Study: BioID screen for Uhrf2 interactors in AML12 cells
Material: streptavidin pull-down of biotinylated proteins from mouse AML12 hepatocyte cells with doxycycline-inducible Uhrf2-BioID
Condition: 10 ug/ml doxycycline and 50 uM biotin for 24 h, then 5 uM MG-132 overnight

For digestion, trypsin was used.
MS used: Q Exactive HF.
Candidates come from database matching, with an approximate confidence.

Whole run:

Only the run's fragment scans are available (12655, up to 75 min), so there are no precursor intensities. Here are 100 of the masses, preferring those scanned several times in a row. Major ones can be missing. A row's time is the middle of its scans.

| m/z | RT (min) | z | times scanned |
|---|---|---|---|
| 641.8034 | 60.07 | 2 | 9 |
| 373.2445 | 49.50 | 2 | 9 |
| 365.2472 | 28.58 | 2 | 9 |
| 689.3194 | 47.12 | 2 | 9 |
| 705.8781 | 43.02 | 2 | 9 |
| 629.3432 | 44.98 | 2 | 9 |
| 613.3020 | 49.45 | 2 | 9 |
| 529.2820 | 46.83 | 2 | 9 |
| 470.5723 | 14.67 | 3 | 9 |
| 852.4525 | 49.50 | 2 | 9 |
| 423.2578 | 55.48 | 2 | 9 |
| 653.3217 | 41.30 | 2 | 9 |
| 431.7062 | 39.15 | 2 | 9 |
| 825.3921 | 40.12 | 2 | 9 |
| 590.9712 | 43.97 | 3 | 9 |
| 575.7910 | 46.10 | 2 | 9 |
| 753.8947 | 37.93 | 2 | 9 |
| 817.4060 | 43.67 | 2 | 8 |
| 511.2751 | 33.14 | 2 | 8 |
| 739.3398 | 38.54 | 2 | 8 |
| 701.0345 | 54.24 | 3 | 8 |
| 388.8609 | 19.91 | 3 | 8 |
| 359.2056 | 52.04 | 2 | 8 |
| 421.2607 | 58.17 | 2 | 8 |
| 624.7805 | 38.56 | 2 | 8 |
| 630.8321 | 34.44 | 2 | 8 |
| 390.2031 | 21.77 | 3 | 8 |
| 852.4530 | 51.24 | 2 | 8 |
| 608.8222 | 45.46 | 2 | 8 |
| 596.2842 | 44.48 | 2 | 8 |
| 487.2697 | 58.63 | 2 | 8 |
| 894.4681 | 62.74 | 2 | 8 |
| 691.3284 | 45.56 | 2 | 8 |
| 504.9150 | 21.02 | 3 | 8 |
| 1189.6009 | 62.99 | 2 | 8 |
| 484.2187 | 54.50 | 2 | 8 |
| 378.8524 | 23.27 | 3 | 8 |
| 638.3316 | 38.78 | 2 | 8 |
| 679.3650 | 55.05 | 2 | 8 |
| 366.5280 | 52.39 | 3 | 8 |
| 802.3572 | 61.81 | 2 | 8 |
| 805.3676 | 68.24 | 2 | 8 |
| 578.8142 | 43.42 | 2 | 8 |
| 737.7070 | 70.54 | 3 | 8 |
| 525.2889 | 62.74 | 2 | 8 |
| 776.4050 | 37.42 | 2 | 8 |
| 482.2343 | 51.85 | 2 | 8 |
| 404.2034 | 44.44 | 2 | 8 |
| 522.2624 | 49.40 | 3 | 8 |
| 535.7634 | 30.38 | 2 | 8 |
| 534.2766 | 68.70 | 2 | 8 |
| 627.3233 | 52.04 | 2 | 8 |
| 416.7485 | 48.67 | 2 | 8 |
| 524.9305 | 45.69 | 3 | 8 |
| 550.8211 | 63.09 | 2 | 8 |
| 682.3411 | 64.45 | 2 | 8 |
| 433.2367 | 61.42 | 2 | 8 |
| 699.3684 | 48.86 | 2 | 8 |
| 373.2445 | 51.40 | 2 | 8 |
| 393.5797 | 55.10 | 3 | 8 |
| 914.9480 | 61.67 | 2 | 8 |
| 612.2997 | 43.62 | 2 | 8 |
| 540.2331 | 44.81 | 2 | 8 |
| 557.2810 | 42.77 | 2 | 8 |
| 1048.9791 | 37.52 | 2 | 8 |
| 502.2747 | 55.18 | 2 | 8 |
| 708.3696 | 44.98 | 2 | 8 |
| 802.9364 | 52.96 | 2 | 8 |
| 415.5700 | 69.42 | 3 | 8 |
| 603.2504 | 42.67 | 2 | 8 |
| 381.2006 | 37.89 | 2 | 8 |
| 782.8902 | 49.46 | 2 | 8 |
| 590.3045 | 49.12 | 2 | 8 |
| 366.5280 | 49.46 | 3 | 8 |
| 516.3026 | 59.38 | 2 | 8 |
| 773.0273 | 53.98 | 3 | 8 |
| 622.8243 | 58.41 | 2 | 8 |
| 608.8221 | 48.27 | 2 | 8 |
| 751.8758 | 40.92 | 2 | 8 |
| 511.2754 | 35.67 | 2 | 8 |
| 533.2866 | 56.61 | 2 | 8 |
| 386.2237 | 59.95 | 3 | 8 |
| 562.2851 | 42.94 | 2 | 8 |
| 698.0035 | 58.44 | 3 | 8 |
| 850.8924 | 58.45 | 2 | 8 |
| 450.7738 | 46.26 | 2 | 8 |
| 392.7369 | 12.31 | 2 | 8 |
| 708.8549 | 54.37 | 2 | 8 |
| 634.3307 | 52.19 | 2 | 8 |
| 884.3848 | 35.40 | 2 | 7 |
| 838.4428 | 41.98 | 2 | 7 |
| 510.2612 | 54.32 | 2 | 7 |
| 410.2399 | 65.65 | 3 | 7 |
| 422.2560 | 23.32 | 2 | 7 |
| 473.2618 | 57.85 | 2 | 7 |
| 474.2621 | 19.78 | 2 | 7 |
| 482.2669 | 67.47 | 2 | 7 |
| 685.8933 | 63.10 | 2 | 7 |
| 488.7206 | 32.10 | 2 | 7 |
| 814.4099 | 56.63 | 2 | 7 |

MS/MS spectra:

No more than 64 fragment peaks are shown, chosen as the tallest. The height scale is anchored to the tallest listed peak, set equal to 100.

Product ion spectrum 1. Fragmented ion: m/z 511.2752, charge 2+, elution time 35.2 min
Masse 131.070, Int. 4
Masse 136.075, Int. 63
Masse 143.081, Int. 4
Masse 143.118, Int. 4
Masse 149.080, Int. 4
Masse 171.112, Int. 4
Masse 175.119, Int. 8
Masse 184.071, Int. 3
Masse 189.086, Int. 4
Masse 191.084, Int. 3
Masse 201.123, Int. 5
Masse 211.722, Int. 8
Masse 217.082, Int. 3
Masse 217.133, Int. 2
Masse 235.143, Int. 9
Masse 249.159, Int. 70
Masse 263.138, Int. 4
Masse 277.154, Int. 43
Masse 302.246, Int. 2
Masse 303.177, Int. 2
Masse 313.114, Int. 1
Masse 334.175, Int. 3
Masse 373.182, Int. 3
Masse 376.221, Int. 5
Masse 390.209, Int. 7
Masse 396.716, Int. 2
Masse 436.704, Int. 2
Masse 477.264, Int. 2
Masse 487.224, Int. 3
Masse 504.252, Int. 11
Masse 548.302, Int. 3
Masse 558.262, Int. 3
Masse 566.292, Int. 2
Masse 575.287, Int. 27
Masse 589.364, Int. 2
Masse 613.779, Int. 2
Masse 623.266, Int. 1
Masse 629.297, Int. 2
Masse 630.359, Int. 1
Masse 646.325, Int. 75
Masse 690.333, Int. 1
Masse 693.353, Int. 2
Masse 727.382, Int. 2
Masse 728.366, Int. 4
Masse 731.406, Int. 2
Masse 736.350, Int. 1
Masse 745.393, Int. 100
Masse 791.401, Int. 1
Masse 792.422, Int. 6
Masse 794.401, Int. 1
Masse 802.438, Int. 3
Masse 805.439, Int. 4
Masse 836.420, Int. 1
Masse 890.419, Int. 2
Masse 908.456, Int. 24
Best candidate: IYVAANSGAR
Est. probability: 0.99
Source protein: Acetyl-CoA carboxylase 1 (Acaca, Q5SWU9)
Ions assigned: immonium Y 136.075 | int. AA 143.081 | int. VA-CO 143.118 | int. VA 171.112 | y1 175.119 | int. YV-CO 235.143 | a2 249.159 | int. YV 263.138 | b2 277.154 | y3 303.177 | int. YVA 334.175 | y4-NH3 373.182 | b3 376.221 | y4 390.209 | y5-NH3 487.224 | y5 504.252 | y6-NH3 558.262 | y6 575.287 | y7-NH3 629.297 | y7 646.325 | y8-H2O 727.382 | y8-NH3 728.366 | y8 745.393 | y9 908.456

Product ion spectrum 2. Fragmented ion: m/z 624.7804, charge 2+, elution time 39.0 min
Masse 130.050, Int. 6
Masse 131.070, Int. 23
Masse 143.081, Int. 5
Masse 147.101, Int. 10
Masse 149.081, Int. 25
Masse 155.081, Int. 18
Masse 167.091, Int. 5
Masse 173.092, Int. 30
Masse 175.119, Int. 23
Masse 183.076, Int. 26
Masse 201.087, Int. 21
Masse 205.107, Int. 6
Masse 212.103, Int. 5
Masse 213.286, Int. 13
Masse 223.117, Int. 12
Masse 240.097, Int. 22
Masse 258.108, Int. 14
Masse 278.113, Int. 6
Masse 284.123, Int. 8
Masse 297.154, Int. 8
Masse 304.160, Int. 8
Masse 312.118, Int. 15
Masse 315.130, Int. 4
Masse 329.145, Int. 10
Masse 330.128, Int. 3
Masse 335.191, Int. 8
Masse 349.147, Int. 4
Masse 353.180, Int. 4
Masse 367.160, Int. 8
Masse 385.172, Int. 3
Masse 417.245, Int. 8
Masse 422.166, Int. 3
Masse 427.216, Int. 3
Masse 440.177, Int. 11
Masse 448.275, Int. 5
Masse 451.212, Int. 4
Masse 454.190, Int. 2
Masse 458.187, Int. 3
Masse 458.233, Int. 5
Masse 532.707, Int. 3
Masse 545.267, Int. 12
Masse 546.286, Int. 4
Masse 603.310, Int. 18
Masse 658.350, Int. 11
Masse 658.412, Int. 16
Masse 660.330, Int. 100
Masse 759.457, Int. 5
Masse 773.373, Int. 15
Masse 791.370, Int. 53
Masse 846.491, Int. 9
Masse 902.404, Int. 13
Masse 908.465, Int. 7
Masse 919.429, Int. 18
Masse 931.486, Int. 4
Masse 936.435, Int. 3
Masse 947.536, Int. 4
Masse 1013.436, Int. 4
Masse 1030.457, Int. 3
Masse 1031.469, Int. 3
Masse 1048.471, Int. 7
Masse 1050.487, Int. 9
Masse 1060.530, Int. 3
Best candidate: EAEQMGGELER
Est. probability: 0.99
Source protein: Nuclear mitotic apparatus protein 1 (Numa1, E9Q7G0)
Ions assigned: a2 173.092 | y1 175.119 | b2-H2O 183.076 | b2 201.087 | int. EQ-H2O 240.097 | int. EQ 258.108 | y2 304.160 | b3-H2O 312.118 | int. AEQ 329.145 | b3 330.128 | y3 417.245 | b4-H2O 440.177 | y8-H2O^2 451.212 | b4 458.187 | y4 546.286 | y5 603.310 | y6 660.330 | y7 791.370 | y8-NH3 902.404 | y8 919.429 | y9-H2O 1030.457 | y9 1048.471

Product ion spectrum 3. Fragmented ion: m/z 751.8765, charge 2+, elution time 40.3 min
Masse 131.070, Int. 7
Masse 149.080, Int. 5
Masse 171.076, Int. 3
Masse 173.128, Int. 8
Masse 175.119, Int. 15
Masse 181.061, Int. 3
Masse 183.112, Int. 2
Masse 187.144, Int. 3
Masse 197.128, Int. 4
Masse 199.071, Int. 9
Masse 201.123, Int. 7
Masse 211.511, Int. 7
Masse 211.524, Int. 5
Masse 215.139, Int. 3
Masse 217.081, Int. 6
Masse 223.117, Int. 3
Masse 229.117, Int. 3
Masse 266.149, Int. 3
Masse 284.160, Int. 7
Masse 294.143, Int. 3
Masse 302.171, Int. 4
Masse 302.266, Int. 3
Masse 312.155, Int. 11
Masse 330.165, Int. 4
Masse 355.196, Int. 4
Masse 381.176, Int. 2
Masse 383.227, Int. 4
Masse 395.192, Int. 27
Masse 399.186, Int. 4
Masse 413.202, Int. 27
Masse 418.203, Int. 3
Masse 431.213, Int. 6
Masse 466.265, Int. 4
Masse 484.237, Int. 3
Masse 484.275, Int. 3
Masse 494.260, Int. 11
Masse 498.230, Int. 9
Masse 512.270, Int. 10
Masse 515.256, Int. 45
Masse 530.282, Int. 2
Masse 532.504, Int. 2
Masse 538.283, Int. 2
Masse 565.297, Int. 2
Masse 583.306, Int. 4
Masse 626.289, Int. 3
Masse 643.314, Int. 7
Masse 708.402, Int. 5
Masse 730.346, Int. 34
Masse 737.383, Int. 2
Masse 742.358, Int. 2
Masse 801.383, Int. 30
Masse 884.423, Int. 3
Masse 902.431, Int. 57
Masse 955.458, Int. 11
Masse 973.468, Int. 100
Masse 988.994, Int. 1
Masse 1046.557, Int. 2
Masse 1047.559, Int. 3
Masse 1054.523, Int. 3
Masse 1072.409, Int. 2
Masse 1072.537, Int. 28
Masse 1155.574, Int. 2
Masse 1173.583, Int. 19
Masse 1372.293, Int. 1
Best candidate: ESLTVATASQPGADR
Est. probability: 0.99
Source protein: E3 ubiquitin-protein ligase RBBP6 (Rbbp6, P97868)
Ions assigned: int. SL-CO 173.128 | y1 175.119 | int. SL-H2O 183.112 | int. LT-CO 187.144 | int. LT-H2O 197.128 | b2-H2O 199.071 | int. SL 201.123 | int. LT 215.139 | b2 217.081 | a3 302.171 | b3-H2O 312.155 | b3 330.165 | b4-H2O 413.202 | y4 418.203 | b4 431.213 | y5-NH3 498.230 | b5-H2O 512.270 | y5 515.256 | b5 530.282 | b6-H2O 583.306 | y6-NH3 626.289 | y6 643.314 | y7 730.346 | y8 801.383 | y9-H2O 884.423 | y9 902.431 | y10-H2O 955.458 | y10 973.468 | y11-H2O 1054.523 | y11 1072.537 | y12-H2O 1155.574 | y12 1173.583

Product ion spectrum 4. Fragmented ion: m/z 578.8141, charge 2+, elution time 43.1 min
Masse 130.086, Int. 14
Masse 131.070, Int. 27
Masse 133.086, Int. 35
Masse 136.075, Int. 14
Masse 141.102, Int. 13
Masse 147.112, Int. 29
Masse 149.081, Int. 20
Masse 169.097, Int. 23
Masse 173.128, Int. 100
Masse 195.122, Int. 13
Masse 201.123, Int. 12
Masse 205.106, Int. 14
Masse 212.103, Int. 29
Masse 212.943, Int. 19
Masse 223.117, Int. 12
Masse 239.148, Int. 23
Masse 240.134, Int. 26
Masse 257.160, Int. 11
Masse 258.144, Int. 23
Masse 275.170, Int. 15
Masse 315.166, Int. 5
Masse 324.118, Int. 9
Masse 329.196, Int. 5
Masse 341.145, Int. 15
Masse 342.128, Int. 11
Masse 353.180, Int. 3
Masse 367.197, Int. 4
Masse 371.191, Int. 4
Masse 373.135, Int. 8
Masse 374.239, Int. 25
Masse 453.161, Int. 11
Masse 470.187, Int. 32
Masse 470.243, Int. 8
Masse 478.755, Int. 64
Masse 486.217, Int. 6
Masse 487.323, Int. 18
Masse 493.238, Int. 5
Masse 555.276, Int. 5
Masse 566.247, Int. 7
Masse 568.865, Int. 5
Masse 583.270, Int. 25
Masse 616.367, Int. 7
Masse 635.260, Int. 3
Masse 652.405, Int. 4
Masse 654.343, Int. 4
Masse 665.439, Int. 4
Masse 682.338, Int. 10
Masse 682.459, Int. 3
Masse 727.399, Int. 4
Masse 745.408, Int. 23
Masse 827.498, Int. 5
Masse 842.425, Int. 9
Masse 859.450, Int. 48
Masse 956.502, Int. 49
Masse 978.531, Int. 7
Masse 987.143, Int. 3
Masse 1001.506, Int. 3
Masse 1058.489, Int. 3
Best candidate: SLPNEEIVQK
Est. probability: 0.99
Source protein: Protein SON (Son, Q9QX47)
Ions assigned: y1-NH3 130.086 | y1 147.112 | a2 173.128 | b2 201.123 | int. PN 212.103 | y2-H2O 257.160 | y2-NH3 258.144 | y2 275.170 | int. PNE 341.145 | int. NEE 373.135 | y3 374.239 | int. PNEE 470.187 | y8-NH3^2 470.243 | y8^2 478.755 | int. NEEI 486.217 | y4 487.323 | int. PNEEI 583.270 | y5 616.367 | int. PNEEIV 682.338 | y6-H2O 727.399 | y6 745.408 | y7-NH3 842.425 | y7 859.450 | y8 956.502

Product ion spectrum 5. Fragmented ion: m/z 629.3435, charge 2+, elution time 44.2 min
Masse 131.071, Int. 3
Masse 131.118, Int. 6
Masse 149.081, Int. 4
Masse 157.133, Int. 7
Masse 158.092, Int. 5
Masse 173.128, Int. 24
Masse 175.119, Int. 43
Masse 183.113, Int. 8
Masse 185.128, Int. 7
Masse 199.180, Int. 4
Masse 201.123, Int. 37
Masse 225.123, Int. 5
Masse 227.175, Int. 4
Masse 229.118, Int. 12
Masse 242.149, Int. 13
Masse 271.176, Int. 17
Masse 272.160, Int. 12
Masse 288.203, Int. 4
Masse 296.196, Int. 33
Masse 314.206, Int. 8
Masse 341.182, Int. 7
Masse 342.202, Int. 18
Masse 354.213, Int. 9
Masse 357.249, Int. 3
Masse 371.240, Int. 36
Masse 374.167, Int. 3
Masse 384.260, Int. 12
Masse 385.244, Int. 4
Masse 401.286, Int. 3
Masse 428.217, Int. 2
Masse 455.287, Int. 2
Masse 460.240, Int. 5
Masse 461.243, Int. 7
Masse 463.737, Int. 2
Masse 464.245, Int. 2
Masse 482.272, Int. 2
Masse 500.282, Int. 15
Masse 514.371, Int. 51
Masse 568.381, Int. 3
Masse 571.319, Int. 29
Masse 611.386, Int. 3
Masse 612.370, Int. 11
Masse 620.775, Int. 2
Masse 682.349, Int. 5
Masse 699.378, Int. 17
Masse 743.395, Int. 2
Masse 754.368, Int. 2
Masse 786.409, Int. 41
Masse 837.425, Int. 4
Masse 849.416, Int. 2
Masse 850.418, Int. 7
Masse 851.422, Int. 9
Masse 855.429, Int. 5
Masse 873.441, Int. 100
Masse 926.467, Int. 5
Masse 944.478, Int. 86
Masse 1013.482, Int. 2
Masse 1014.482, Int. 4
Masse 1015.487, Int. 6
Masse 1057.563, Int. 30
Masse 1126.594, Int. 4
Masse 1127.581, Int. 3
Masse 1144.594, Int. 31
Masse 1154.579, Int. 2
Best candidate: ISLASSQAEPVR
Est. probability: 0.99
Source protein: Proliferation marker protein Ki-67 (Mki67, E9PVX6)
Ions assigned: int. LA-CO 157.133 | y1-NH3 158.092 | a2 173.128 | y1 175.119 | b2-H2O 183.113 | int. LA 185.128 | b2 201.123 | int. SLA 272.160 | b3-H2O 296.196 | b3 314.206 | y3-NH3 354.213 | a4 357.249 | y3 371.240 | int. ASSQ 374.167 | b4 385.244 | y8-H2O^2 428.217 | y9-H2O^2 463.737 | y4-H2O 482.272 | y4 500.282 | y5 571.319 | y6-NH3 682.349 | y6 699.378 | y7 786.409 | y8-H2O 855.429 | y8 873.441 | y9-H2O 926.467 | y9 944.478 | y10 1057.563 | y11 1144.594

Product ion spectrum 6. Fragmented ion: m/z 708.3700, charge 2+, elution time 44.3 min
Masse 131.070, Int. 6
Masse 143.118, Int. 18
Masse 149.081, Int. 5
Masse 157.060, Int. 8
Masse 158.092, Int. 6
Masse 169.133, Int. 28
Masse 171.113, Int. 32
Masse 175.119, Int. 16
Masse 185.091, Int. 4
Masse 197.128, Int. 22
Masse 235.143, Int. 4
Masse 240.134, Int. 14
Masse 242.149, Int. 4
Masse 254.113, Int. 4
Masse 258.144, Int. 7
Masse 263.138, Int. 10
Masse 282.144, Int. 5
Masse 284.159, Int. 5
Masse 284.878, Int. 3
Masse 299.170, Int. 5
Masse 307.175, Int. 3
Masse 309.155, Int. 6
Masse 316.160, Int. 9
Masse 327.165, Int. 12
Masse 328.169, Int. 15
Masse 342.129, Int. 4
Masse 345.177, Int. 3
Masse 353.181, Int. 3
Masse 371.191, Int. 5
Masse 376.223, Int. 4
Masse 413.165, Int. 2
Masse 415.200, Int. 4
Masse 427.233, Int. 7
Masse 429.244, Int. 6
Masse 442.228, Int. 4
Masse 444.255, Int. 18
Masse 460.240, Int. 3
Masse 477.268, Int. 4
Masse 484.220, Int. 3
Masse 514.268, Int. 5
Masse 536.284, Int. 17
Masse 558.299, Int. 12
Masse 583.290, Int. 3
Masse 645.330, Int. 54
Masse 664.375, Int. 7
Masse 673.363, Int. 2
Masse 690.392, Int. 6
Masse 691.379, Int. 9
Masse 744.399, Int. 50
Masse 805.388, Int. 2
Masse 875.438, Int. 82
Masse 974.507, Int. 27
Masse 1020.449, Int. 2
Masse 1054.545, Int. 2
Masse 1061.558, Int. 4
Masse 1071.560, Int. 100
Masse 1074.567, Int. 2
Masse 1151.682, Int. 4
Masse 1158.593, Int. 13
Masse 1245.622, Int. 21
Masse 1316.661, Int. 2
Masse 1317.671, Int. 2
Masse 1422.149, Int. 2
Best candidate: VASSPVMVSNPATR
Est. probability: 0.99
Source protein: Host cell factor 1 (Hcfc1, Q61191)
Ions assigned: a2 143.118 | y1-NH3 158.092 | int. PV-CO 169.133 | b2 171.113 | y1 175.119 | int. SP 185.091 | int. PV 197.128 | b3-H2O 240.134 | b3 258.144 | int. SPV 284.159 | b4-H2O 327.165 | int. PVM 328.169 | b4 345.177 | int. SSPV 371.191 | int. SPVM 415.200 | y4-NH3 427.233 | b5 442.228 | y4 444.255 | int. PVMVS 514.268 | y10^2 536.284 | y5 558.299 | y6 645.330 | y7 744.399 | y8 875.438 | y9 974.507 | y10 1071.560 | y11 1158.593 | y12 1245.622 | y13 1316.661 | y13 iso1 1317.671

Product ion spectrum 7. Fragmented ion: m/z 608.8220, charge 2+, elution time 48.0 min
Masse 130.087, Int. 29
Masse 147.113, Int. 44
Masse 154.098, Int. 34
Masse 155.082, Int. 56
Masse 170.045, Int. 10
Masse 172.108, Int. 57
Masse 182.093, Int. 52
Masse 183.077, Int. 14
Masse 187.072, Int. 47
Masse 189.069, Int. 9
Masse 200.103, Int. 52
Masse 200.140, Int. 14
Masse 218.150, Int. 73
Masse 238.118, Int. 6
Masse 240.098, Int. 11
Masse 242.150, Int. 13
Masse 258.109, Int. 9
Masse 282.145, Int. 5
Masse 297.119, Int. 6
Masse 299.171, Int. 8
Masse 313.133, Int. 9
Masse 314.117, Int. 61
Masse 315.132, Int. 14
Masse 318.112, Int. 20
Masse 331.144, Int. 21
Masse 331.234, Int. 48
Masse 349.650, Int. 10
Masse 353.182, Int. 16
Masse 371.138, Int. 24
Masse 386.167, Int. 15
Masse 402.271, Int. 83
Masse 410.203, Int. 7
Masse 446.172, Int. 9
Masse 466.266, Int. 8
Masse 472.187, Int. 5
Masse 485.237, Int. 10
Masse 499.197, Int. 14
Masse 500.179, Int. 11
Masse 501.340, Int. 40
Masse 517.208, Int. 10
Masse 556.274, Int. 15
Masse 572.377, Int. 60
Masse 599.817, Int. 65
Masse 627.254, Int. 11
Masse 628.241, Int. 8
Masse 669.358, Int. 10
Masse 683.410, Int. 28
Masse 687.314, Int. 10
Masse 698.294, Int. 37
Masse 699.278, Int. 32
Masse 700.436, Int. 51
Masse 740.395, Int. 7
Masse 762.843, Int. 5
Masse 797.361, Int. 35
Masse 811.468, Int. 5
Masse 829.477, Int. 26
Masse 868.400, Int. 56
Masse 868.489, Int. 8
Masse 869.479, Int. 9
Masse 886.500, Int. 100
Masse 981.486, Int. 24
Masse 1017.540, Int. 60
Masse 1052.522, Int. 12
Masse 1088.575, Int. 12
Best candidate: QAMGEQAVALAK
Est. probability: 0.99
Source protein: Propionyl-CoA carboxylase alpha chain, mitochondrial (Pcca, Q91ZA3)
Ions assigned: y1-NH3 130.087 | y1 147.113 | a2 172.108 | b2-H2O 182.093 | b2-NH3 183.077 | int. GE 187.072 | int. MG 189.069 | b2 200.103 | y2-H2O 200.140 | y2 218.150 | int. EQ-H2O 240.098 | int. AVA 242.150 | int. EQ 258.109 | int. GEQ-H2O 297.119 | int. QAV 299.171 | b3-H2O 313.133 | b3-NH3 314.117 | int. GEQ 315.132 | int. MGE 318.112 | b3 331.144 | y3 331.234 | b4-NH3 371.138 | int. GEQA 386.167 | y4 402.271 | int. MGEQ 446.172 | b5-H2O 499.197 | b5-NH3 500.179 | y5 501.340 | b5 517.208 | y6 572.377 | precursor-H2O^2 599.817 | b6-H2O 627.254 | b6-NH3 628.241 | y7-NH3 683.410 | b7-H2O 698.294 | b7-NH3 699.278 | y7 700.436 | b8-H2O 797.361 | y8-H2O 811.468 | y8 829.477 | b9-H2O 868.400 | y9-H2O 868.489 | y9-NH3 869.479 | y9 886.500 | b10-H2O 981.486 | y10 1017.540 | b11-H2O 1052.522 | y11 1088.575

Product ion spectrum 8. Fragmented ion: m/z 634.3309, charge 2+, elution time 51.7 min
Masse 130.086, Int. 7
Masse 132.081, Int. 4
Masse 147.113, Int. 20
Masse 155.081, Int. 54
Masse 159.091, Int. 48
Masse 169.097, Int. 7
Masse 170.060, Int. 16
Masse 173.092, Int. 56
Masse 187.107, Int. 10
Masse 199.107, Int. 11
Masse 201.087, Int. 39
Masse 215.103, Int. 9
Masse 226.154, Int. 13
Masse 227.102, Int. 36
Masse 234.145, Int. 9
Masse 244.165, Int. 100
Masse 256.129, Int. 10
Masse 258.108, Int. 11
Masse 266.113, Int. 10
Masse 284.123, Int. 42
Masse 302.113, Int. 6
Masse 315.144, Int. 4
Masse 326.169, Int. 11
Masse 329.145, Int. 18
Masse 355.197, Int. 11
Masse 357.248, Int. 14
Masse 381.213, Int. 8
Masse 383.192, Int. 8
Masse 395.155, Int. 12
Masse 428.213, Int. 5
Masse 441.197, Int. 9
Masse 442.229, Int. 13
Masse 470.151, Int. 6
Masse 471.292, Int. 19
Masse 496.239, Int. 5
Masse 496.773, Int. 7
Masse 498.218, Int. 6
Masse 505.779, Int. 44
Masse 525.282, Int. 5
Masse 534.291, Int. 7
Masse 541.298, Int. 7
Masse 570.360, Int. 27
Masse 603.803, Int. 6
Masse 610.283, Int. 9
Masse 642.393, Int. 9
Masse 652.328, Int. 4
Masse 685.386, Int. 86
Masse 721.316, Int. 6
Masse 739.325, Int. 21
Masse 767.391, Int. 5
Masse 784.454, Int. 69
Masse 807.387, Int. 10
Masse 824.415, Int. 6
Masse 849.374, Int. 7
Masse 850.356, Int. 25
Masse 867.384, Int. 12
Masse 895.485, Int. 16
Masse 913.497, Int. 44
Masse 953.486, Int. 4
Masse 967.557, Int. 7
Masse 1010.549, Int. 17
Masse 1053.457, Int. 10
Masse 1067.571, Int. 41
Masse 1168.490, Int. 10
Best candidate: AEGPEVDVNLPK
Est. probability: 0.99
Source protein: AHNAK nucleoprotein (Ahnak, E9Q616)
Ions assigned: y1-NH3 130.086 | y1 147.113 | int. GP 155.081 | a2 173.092 | int. PE-CO 199.107 | b2 201.087 | y2-H2O 226.154 | int. PE 227.102 | y2 244.165 | b3 258.108 | int. EGP-H2O 266.113 | int. EGP 284.123 | int. PEV 326.169 | int. DVN 329.145 | y3 357.248 | int. GPEV 383.192 | int. VDVN 428.213 | int. PEVD 441.197 | int. DVNL 442.229 | y4 471.292 | y9-H2O^2 496.773 | y9^2 505.779 | y10-H2O^2 525.282 | y10^2 534.291 | y5 570.360 | y6 685.386 | y7 784.454 | y8-H2O 895.485 | y8 913.497 | y9 1010.549 | y10 1067.571
Further peaks fit a co-eluting peptide: VDWQENDFSK, 2+, precursor 634.28. Ions: b2 215.103 | y2 234.145 | y3 381.213 | y4 496.239 | y5 610.283 | y6 739.325 | y7 867.384 | y8 1053.457 | y9 1168.490

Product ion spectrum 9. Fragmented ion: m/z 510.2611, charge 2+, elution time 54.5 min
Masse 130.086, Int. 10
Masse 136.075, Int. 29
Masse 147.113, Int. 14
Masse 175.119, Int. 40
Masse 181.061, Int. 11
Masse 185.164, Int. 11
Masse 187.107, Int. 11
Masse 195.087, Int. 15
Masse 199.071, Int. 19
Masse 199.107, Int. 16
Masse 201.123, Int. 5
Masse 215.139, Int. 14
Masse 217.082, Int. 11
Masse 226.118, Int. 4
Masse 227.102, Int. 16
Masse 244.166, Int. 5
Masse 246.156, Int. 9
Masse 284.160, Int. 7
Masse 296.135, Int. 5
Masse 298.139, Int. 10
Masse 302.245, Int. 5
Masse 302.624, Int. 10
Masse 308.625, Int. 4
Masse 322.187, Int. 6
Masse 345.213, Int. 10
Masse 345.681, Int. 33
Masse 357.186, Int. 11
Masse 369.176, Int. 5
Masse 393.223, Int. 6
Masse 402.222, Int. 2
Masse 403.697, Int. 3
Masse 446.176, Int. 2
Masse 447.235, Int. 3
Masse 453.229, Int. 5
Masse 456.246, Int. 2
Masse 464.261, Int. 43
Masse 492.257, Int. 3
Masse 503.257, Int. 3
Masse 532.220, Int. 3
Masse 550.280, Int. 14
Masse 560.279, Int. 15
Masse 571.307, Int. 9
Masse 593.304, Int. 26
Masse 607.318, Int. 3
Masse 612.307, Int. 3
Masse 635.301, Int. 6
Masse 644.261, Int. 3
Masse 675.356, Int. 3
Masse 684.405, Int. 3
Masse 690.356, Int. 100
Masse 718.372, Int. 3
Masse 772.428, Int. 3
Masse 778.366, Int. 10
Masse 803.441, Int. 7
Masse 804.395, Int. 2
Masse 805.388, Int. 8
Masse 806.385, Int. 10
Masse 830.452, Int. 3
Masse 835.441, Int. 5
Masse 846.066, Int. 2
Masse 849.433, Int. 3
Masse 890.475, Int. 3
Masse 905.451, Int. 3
Best candidate: ESLPEAAFR
Est. probability: 0.99
Source protein: Protein TASOR 2 (Tasor2, Q5DTT3)
Ions assigned: y1 175.119 | b2-H2O 199.071 | int. PE-CO 199.107 | int. SL 201.123 | b2 217.082 | int. PE 227.102 | int. PEA 298.139 | y2 322.187 | y6^2 345.681 | int. PEAA 369.176 | y3 393.223 | y7^2 402.222 | y4-NH3 447.235 | y4 464.261 | y5 593.304 | y6 690.356 | y7 803.441 | y8 890.475

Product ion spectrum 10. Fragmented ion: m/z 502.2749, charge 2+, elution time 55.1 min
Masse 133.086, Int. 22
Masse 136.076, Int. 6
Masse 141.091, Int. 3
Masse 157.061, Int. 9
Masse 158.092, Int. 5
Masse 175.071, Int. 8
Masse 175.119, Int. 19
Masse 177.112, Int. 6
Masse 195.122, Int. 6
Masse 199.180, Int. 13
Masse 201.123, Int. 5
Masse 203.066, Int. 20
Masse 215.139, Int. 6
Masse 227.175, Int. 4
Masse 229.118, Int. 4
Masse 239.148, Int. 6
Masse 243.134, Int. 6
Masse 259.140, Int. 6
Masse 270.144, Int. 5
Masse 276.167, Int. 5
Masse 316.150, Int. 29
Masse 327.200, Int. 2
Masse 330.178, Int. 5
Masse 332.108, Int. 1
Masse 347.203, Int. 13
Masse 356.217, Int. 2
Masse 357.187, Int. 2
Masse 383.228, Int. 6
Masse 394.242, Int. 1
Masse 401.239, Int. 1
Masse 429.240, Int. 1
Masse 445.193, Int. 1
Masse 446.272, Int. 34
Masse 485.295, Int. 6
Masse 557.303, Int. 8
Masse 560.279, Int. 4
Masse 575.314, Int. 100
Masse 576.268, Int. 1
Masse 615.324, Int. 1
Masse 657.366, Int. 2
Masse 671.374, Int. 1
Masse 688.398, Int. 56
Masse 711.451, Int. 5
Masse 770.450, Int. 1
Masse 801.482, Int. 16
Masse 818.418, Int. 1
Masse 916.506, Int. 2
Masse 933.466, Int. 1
Best candidate: SDLIEVATR
Est. probability: 0.99
Source protein: Tyrosine-protein kinase BAZ1B (Baz1b, Q9Z277)
Ions assigned: y1-NH3 158.092 | a2 175.071 | y1 175.119 | int. LI-CO 199.180 | int. DL-CO 201.123 | b2 203.066 | int. IE-CO 215.139 | int. LI 227.175 | int. DL 229.118 | int. IE 243.134 | y2-NH3 259.140 | y2 276.167 | b3 316.150 | y3-NH3 330.178 | y3 347.203 | int. LIE 356.217 | y4 446.272 | y5-H2O 557.303 | y5 575.314 | y6-NH3 671.374 | y6 688.398 | y7 801.482 | y8 916.506

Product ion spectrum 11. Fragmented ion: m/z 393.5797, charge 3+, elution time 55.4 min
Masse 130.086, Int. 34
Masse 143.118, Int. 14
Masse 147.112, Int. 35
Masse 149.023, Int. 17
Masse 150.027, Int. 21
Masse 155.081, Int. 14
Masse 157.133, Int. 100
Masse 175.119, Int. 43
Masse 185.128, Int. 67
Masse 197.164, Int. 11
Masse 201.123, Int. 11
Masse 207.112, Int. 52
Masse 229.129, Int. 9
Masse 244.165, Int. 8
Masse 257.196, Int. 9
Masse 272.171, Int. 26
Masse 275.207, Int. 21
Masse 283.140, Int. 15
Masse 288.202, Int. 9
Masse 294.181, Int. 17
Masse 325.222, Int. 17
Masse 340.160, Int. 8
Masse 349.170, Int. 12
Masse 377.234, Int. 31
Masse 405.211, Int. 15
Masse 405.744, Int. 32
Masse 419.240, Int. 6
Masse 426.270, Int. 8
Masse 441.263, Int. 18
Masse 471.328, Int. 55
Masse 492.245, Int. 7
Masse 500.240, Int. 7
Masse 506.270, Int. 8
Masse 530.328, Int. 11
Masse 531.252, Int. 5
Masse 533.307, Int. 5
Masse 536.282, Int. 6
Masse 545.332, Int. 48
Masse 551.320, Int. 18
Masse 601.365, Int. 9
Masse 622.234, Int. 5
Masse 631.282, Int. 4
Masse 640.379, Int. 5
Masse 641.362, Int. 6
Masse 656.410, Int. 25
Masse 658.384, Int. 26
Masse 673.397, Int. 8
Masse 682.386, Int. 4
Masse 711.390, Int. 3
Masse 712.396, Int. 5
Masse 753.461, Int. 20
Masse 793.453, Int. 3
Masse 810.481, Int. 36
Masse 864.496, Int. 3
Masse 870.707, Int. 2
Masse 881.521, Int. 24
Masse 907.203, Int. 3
Best candidate: LALAGPGQPVKK
Est. probability: 0.99
Source protein: Targeting protein for Xklp2 (Tpx2, A2APB8)
Ions assigned: y1-NH3 130.086 | y1 147.112 | int. GP 155.081 | a2 157.133 | b2 185.128 | y2-H2O 257.196 | y2 275.207 | int. PGQ 283.140 | int. PVK 325.222 | int. GPGQ 340.160 | y7^2 377.234 | y8^2 405.744 | b5 426.270 | y9^2 441.263 | y4 471.328 | y6 656.410 | y7 753.461 | y8-NH3 793.453 | y8 810.481 | y9-NH3 864.496 | y9 881.521

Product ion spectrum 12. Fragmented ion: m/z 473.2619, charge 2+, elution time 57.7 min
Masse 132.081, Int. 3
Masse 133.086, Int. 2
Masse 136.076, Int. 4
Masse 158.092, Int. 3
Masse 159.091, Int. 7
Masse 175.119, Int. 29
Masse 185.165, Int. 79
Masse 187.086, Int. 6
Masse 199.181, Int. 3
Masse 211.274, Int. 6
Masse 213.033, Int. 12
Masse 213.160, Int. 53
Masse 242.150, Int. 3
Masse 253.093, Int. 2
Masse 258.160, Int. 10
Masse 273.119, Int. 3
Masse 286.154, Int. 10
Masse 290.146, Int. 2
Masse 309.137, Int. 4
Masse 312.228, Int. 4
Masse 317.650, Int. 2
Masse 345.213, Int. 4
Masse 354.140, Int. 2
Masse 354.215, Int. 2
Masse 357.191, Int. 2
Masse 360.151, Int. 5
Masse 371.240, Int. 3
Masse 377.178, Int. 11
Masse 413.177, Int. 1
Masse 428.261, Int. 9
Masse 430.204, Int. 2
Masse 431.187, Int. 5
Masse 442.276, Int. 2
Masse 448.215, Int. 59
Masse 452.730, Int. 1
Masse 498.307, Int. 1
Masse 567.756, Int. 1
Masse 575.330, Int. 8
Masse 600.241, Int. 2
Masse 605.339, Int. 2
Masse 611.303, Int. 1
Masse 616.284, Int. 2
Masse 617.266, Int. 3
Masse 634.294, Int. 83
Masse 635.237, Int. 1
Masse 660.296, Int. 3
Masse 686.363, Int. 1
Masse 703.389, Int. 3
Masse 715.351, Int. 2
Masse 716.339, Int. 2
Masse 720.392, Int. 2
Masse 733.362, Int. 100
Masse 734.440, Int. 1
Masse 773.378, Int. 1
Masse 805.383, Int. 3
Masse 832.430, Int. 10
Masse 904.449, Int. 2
Best candidate: LVVWASDR
Est. probability: 0.99
Source protein: Methylcrotonoyl-CoA carboxylase subunit alpha, mitochondrial (Mccc1, Q99MR8)
Ions assigned: y1-NH3 158.092 | immonium W 159.091 | y1 175.119 | a2 185.165 | b2 213.160 | int. VW-CO 258.160 | y2-NH3 273.119 | int. VW 286.154 | y2 290.146 | y5-NH3^2 309.137 | b3 312.228 | y5^2 317.650 | int. VWA 357.191 | y3-NH3 360.151 | y3 377.178 | y4-H2O 430.204 | y4-NH3 431.187 | y4 448.215 | b4 498.307 | y5-H2O 616.284 | y5-NH3 617.266 | y5 634.294 | y6-H2O 715.351 | y6-NH3 716.339 | y6 733.362 | y7 832.430

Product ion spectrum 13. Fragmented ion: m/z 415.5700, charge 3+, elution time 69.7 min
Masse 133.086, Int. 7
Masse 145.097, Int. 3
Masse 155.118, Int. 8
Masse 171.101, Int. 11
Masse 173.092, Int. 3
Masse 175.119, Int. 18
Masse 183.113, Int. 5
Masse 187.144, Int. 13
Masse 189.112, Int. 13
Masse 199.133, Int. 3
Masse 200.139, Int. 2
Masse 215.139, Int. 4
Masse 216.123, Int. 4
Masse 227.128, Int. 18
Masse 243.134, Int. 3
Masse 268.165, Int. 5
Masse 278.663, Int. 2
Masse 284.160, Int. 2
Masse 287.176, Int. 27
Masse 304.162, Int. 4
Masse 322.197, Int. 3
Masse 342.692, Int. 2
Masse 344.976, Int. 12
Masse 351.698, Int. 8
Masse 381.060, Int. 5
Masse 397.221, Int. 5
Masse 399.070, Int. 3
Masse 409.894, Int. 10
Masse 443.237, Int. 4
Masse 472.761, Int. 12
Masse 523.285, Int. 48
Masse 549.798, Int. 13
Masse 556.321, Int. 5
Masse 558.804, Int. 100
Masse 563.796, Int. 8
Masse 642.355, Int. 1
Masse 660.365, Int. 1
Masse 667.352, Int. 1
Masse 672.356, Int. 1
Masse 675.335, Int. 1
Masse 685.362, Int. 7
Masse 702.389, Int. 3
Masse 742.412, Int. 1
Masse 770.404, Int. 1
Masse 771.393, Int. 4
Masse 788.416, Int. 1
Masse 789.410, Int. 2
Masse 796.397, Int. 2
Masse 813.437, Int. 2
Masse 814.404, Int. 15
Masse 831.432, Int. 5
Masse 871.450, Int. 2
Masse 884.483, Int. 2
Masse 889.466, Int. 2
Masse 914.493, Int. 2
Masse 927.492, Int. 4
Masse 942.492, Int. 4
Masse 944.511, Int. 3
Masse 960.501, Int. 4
Best candidate: KATIEELRER
Est. probability: 0.99
Source protein: E3 ubiquitin-protein ligase UHRF2 (Uhrf2, Q7TMI3)
Ions assigned: int. AT-CO 145.097 | int. AT 173.092 | y1 175.119 | b2-NH3 183.113 | int. TI-CO 187.144 | b2 200.139 | int. TI 215.139 | int. IE 243.134 | y4-NH3^2 278.663 | b3-NH3 284.160 | y4^2 287.176 | y2 304.162 | y5-H2O^2 342.692 | y5^2 351.698 | precursor-NH3^3 409.894 | y3-NH3 443.237 | y7^2 472.761 | y8^2 523.285 | y9-H2O^2 549.798 | y4-NH3 556.321 | y9^2 558.804 | b6 672.356 | y5-NH3 685.362 | y5 702.389 | y6-NH3 814.404 | y6 831.432 | y7-NH3 927.492 | y7 944.511

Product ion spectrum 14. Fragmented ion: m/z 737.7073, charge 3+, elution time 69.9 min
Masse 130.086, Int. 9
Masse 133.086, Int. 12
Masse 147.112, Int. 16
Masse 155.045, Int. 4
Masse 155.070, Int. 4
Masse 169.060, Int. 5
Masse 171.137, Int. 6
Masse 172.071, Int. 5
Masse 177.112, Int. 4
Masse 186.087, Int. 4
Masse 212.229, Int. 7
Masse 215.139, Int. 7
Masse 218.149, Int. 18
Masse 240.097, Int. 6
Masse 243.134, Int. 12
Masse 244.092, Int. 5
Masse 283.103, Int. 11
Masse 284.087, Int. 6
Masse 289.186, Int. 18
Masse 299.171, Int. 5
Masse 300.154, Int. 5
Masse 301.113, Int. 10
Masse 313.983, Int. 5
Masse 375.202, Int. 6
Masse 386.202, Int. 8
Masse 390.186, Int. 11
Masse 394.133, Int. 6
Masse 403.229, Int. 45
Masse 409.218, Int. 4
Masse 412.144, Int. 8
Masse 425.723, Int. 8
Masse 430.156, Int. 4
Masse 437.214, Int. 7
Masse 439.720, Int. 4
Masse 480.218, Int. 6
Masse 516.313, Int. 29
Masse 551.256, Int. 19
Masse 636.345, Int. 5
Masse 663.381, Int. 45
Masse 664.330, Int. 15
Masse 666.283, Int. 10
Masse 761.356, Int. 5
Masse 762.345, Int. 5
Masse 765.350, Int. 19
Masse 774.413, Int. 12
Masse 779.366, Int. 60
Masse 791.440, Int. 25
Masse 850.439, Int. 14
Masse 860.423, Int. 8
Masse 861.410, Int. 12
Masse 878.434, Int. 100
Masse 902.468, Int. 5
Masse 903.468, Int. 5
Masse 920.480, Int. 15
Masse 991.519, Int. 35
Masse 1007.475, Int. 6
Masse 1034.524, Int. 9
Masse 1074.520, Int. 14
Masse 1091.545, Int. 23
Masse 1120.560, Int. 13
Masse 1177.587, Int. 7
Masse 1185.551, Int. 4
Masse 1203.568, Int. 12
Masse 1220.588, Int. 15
Best candidate: LGEHNIDVLEGNEQFINAAK
Est. probability: 0.99
Source protein: Trypsin (P00761, Sus scrofa), a common contaminant
Ions assigned: y1-NH3 130.086 | y1 147.112 | int. GN 172.071 | int. NA 186.087 | int. LE-CO 215.139 | y2 218.149 | int. LE 243.134 | int. NE 244.092 | int. EGN-H2O 283.103 | y3 289.186 | int. INA 299.171 | b3 300.154 | int. EGN 301.113 | int. FIN 375.202 | y4-NH3 386.202 | b7^2 390.186 | y4 403.229 | a4 409.218 | int. EGNE 430.156 | b4 437.214 | b8^2 439.720 | int. HNID 480.218 | y5 516.313 | b5 551.256 | y6 663.381 | b7-H2O 761.356 | b7-NH3 762.345 | y7-NH3 774.413 | b7 779.366 | y7 791.440 | a8 850.439 | b8-H2O 860.423 | b8-NH3 861.410 | b8 878.434 | y8-H2O 902.468 | y8-H2O iso1 903.468 | y8 920.480 | b9 991.519 | y9 1034.524 | y10-NH3 1074.520 | y10 1091.545 | b10 1120.560 | b11 1177.587 | y11-NH3 1203.568 | y11 1220.588

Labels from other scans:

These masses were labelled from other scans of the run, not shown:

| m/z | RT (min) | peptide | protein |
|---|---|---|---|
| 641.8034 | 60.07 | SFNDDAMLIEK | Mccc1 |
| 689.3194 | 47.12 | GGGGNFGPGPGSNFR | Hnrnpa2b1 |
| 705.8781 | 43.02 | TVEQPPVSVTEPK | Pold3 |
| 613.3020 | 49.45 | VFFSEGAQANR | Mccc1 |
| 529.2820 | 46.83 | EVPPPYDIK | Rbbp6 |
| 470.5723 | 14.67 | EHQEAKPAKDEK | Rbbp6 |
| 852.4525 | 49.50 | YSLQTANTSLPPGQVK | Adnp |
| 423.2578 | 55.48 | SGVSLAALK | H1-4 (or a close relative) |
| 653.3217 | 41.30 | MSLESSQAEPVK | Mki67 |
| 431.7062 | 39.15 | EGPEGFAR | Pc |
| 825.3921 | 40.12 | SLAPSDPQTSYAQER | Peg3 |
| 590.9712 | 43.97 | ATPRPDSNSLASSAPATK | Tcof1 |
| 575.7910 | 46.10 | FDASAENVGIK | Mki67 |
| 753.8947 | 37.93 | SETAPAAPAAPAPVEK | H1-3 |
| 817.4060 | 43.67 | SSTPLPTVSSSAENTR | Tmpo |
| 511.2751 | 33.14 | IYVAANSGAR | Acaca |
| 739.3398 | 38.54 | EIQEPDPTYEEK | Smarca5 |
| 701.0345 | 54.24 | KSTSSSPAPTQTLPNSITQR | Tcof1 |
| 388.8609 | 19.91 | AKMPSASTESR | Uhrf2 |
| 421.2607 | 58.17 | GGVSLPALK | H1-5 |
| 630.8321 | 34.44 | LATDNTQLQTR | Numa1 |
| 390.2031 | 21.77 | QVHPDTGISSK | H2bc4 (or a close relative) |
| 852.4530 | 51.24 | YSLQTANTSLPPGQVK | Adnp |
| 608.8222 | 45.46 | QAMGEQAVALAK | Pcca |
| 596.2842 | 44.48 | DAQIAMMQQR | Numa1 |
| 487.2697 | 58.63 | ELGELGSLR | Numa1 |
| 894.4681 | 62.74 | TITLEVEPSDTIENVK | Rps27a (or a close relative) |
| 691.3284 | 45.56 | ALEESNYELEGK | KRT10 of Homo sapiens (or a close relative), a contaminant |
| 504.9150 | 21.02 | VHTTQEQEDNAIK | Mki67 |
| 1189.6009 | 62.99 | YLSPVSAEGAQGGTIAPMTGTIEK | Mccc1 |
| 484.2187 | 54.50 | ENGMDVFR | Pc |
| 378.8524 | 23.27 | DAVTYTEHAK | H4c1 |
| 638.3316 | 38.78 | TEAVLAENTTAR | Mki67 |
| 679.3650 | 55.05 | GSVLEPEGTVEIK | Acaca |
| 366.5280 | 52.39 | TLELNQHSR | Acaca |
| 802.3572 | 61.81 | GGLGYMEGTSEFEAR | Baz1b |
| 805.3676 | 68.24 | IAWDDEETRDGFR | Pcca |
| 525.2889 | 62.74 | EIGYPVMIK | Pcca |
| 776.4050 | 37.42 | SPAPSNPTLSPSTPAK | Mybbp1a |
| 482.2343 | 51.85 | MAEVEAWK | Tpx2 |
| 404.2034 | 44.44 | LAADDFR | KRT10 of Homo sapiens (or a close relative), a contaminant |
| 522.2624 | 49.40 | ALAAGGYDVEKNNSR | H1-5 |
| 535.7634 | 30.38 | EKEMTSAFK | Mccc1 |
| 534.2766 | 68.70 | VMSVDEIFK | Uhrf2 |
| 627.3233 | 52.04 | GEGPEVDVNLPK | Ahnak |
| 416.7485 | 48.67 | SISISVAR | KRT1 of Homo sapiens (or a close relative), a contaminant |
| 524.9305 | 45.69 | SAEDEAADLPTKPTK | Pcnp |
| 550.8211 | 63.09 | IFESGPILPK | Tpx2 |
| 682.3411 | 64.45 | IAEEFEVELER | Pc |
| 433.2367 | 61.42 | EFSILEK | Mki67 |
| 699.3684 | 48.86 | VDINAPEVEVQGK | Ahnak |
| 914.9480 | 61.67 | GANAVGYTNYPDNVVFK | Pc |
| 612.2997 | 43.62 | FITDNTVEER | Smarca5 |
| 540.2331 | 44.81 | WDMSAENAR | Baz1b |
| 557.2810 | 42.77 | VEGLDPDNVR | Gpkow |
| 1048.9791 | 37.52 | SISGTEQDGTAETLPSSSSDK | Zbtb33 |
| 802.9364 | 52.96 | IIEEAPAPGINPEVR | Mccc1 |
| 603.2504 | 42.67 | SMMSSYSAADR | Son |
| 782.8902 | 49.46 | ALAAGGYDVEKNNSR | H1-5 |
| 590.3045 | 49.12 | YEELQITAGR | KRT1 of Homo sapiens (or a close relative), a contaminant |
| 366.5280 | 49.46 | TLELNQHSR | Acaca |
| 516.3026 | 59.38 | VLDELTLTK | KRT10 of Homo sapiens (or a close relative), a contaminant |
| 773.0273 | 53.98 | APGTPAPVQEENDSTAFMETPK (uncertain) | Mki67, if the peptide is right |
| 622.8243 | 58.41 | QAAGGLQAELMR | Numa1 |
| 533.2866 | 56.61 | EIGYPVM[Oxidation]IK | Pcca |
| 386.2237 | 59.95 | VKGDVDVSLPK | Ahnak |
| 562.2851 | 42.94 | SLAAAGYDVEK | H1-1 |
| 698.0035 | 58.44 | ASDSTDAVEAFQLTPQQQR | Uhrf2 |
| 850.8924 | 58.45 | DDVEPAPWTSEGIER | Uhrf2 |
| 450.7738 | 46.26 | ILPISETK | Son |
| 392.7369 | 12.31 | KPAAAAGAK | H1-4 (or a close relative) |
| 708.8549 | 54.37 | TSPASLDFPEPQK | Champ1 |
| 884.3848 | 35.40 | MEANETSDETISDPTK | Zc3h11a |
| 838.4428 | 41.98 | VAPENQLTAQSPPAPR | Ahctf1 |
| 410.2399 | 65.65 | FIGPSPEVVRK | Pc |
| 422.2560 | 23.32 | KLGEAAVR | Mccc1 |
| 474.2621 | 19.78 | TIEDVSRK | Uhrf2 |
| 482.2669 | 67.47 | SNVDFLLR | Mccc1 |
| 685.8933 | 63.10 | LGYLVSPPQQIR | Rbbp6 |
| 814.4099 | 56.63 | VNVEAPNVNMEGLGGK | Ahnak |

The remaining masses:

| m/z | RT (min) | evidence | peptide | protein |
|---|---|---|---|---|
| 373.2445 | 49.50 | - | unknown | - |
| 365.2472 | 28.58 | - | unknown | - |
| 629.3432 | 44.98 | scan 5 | ISLASSQAEPVR | Mki67 |
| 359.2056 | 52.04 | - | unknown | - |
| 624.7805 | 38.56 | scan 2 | EAEQMGGELER | Numa1 |
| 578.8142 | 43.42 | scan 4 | SLPNEEIVQK | Son |
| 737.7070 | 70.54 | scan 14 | LGEHNIDVLEGNEQFINAAK | Trypsin (P00761) of Sus scrofa, a contaminant |
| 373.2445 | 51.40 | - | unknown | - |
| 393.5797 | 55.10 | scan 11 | LALAGPGQPVKK | Tpx2 |
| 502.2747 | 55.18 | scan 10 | SDLIEVATR | Baz1b |
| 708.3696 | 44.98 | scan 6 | VASSPVMVSNPATR | Hcfc1 |
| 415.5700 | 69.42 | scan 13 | KATIEELRER | Uhrf2 |
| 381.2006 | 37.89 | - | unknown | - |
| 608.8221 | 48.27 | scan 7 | QAMGEQAVALAK | Pcca |
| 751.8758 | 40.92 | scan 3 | ESLTVATASQPGADR | Rbbp6 |
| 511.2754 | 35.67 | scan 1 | IYVAANSGAR | Acaca |
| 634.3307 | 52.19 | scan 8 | AEGPEVDVNLPK | Ahnak |
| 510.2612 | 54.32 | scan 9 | ESLPEAAFR | Tasor2 |
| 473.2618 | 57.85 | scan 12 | LVVWASDR | Mccc1 |
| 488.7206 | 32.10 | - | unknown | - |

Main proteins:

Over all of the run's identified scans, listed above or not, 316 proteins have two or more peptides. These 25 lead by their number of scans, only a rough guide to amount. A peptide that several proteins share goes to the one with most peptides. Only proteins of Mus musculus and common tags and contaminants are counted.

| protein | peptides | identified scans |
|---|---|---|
| E3 ubiquitin-protein ligase UHRF2 (Uhrf2, Q7TMI3) | 37 | 952 |
| Proliferation marker protein Ki-67 (Mki67, E9PVX6) | 140 | 846 |
| Acetyl-CoA carboxylase 1 (Acaca, Q5SWU9) | 80 | 663 |
| Propionyl-CoA carboxylase alpha chain, mitochondrial (Pcca, Q91ZA3) | 43 | 544 |
| Pyruvate carboxylase, mitochondrial (Pc, Q05920) | 47 | 499 |
| Nuclear mitotic apparatus protein 1 (Numa1, E9Q7G0) | 97 | 456 |
| Methylcrotonoyl-CoA carboxylase subunit alpha, mitochondrial (Mccc1, Q99MR8) | 37 | 329 |
| AHNAK nucleoprotein (Ahnak, E9Q616) | 77 | 275 |
| Histone H1.4 (H1-4, P43274) | 18 | 275 |
| Heat shock cognate 71 kDa protein (Hspa8, P63017) | 32 | 231 |
| E3 ubiquitin-protein ligase RBBP6 (Rbbp6, P97868) | 57 | 226 |
| Activity-dependent neuroprotector homeobox protein (Adnp, Q9Z103) | 31 | 221 |
| Structural maintenance of chromosomes flexible hinge domain-containing protein 1 (Smchd1, Q6P5D8) | 48 | 209 |
| Tyrosine-protein kinase BAZ1B (Baz1b, Q9Z277) | 52 | 186 |
| Histone H1.5 (H1-5, P43276) | 14 | 186 |
| Trypsin (P00761, Sus scrofa), a common contaminant | 7 | 174 |
| Targeting protein for Xklp2 (Tpx2, A2APB8) | 36 | 166 |
| Ubiquitin-ribosomal protein eS31 fusion protein (Rps27a, P62983) (or a close relative) | 5 | 156 |
| Treacle protein (Tcof1, O08784) | 33 | 137 |
| Keratin, type I cytoskeletal 10 (KRT10, P13645, Homo sapiens), a common contaminant | 19 | 137 |
| Histone H2B type 1-C/E/G (H2bc4, Q6ZWY9) (or a close relative) | 10 | 131 |
| Protein SON (Son, Q9QX47) | 23 | 122 |
| Histone H4 (H4c1, P62806) | 8 | 121 |
| Keratin, type II cytoskeletal 1 (KRT1, P04264, Homo sapiens), a common contaminant | 17 | 108 |
| Nucleolin (Ncl, P09405) | 31 | 99 |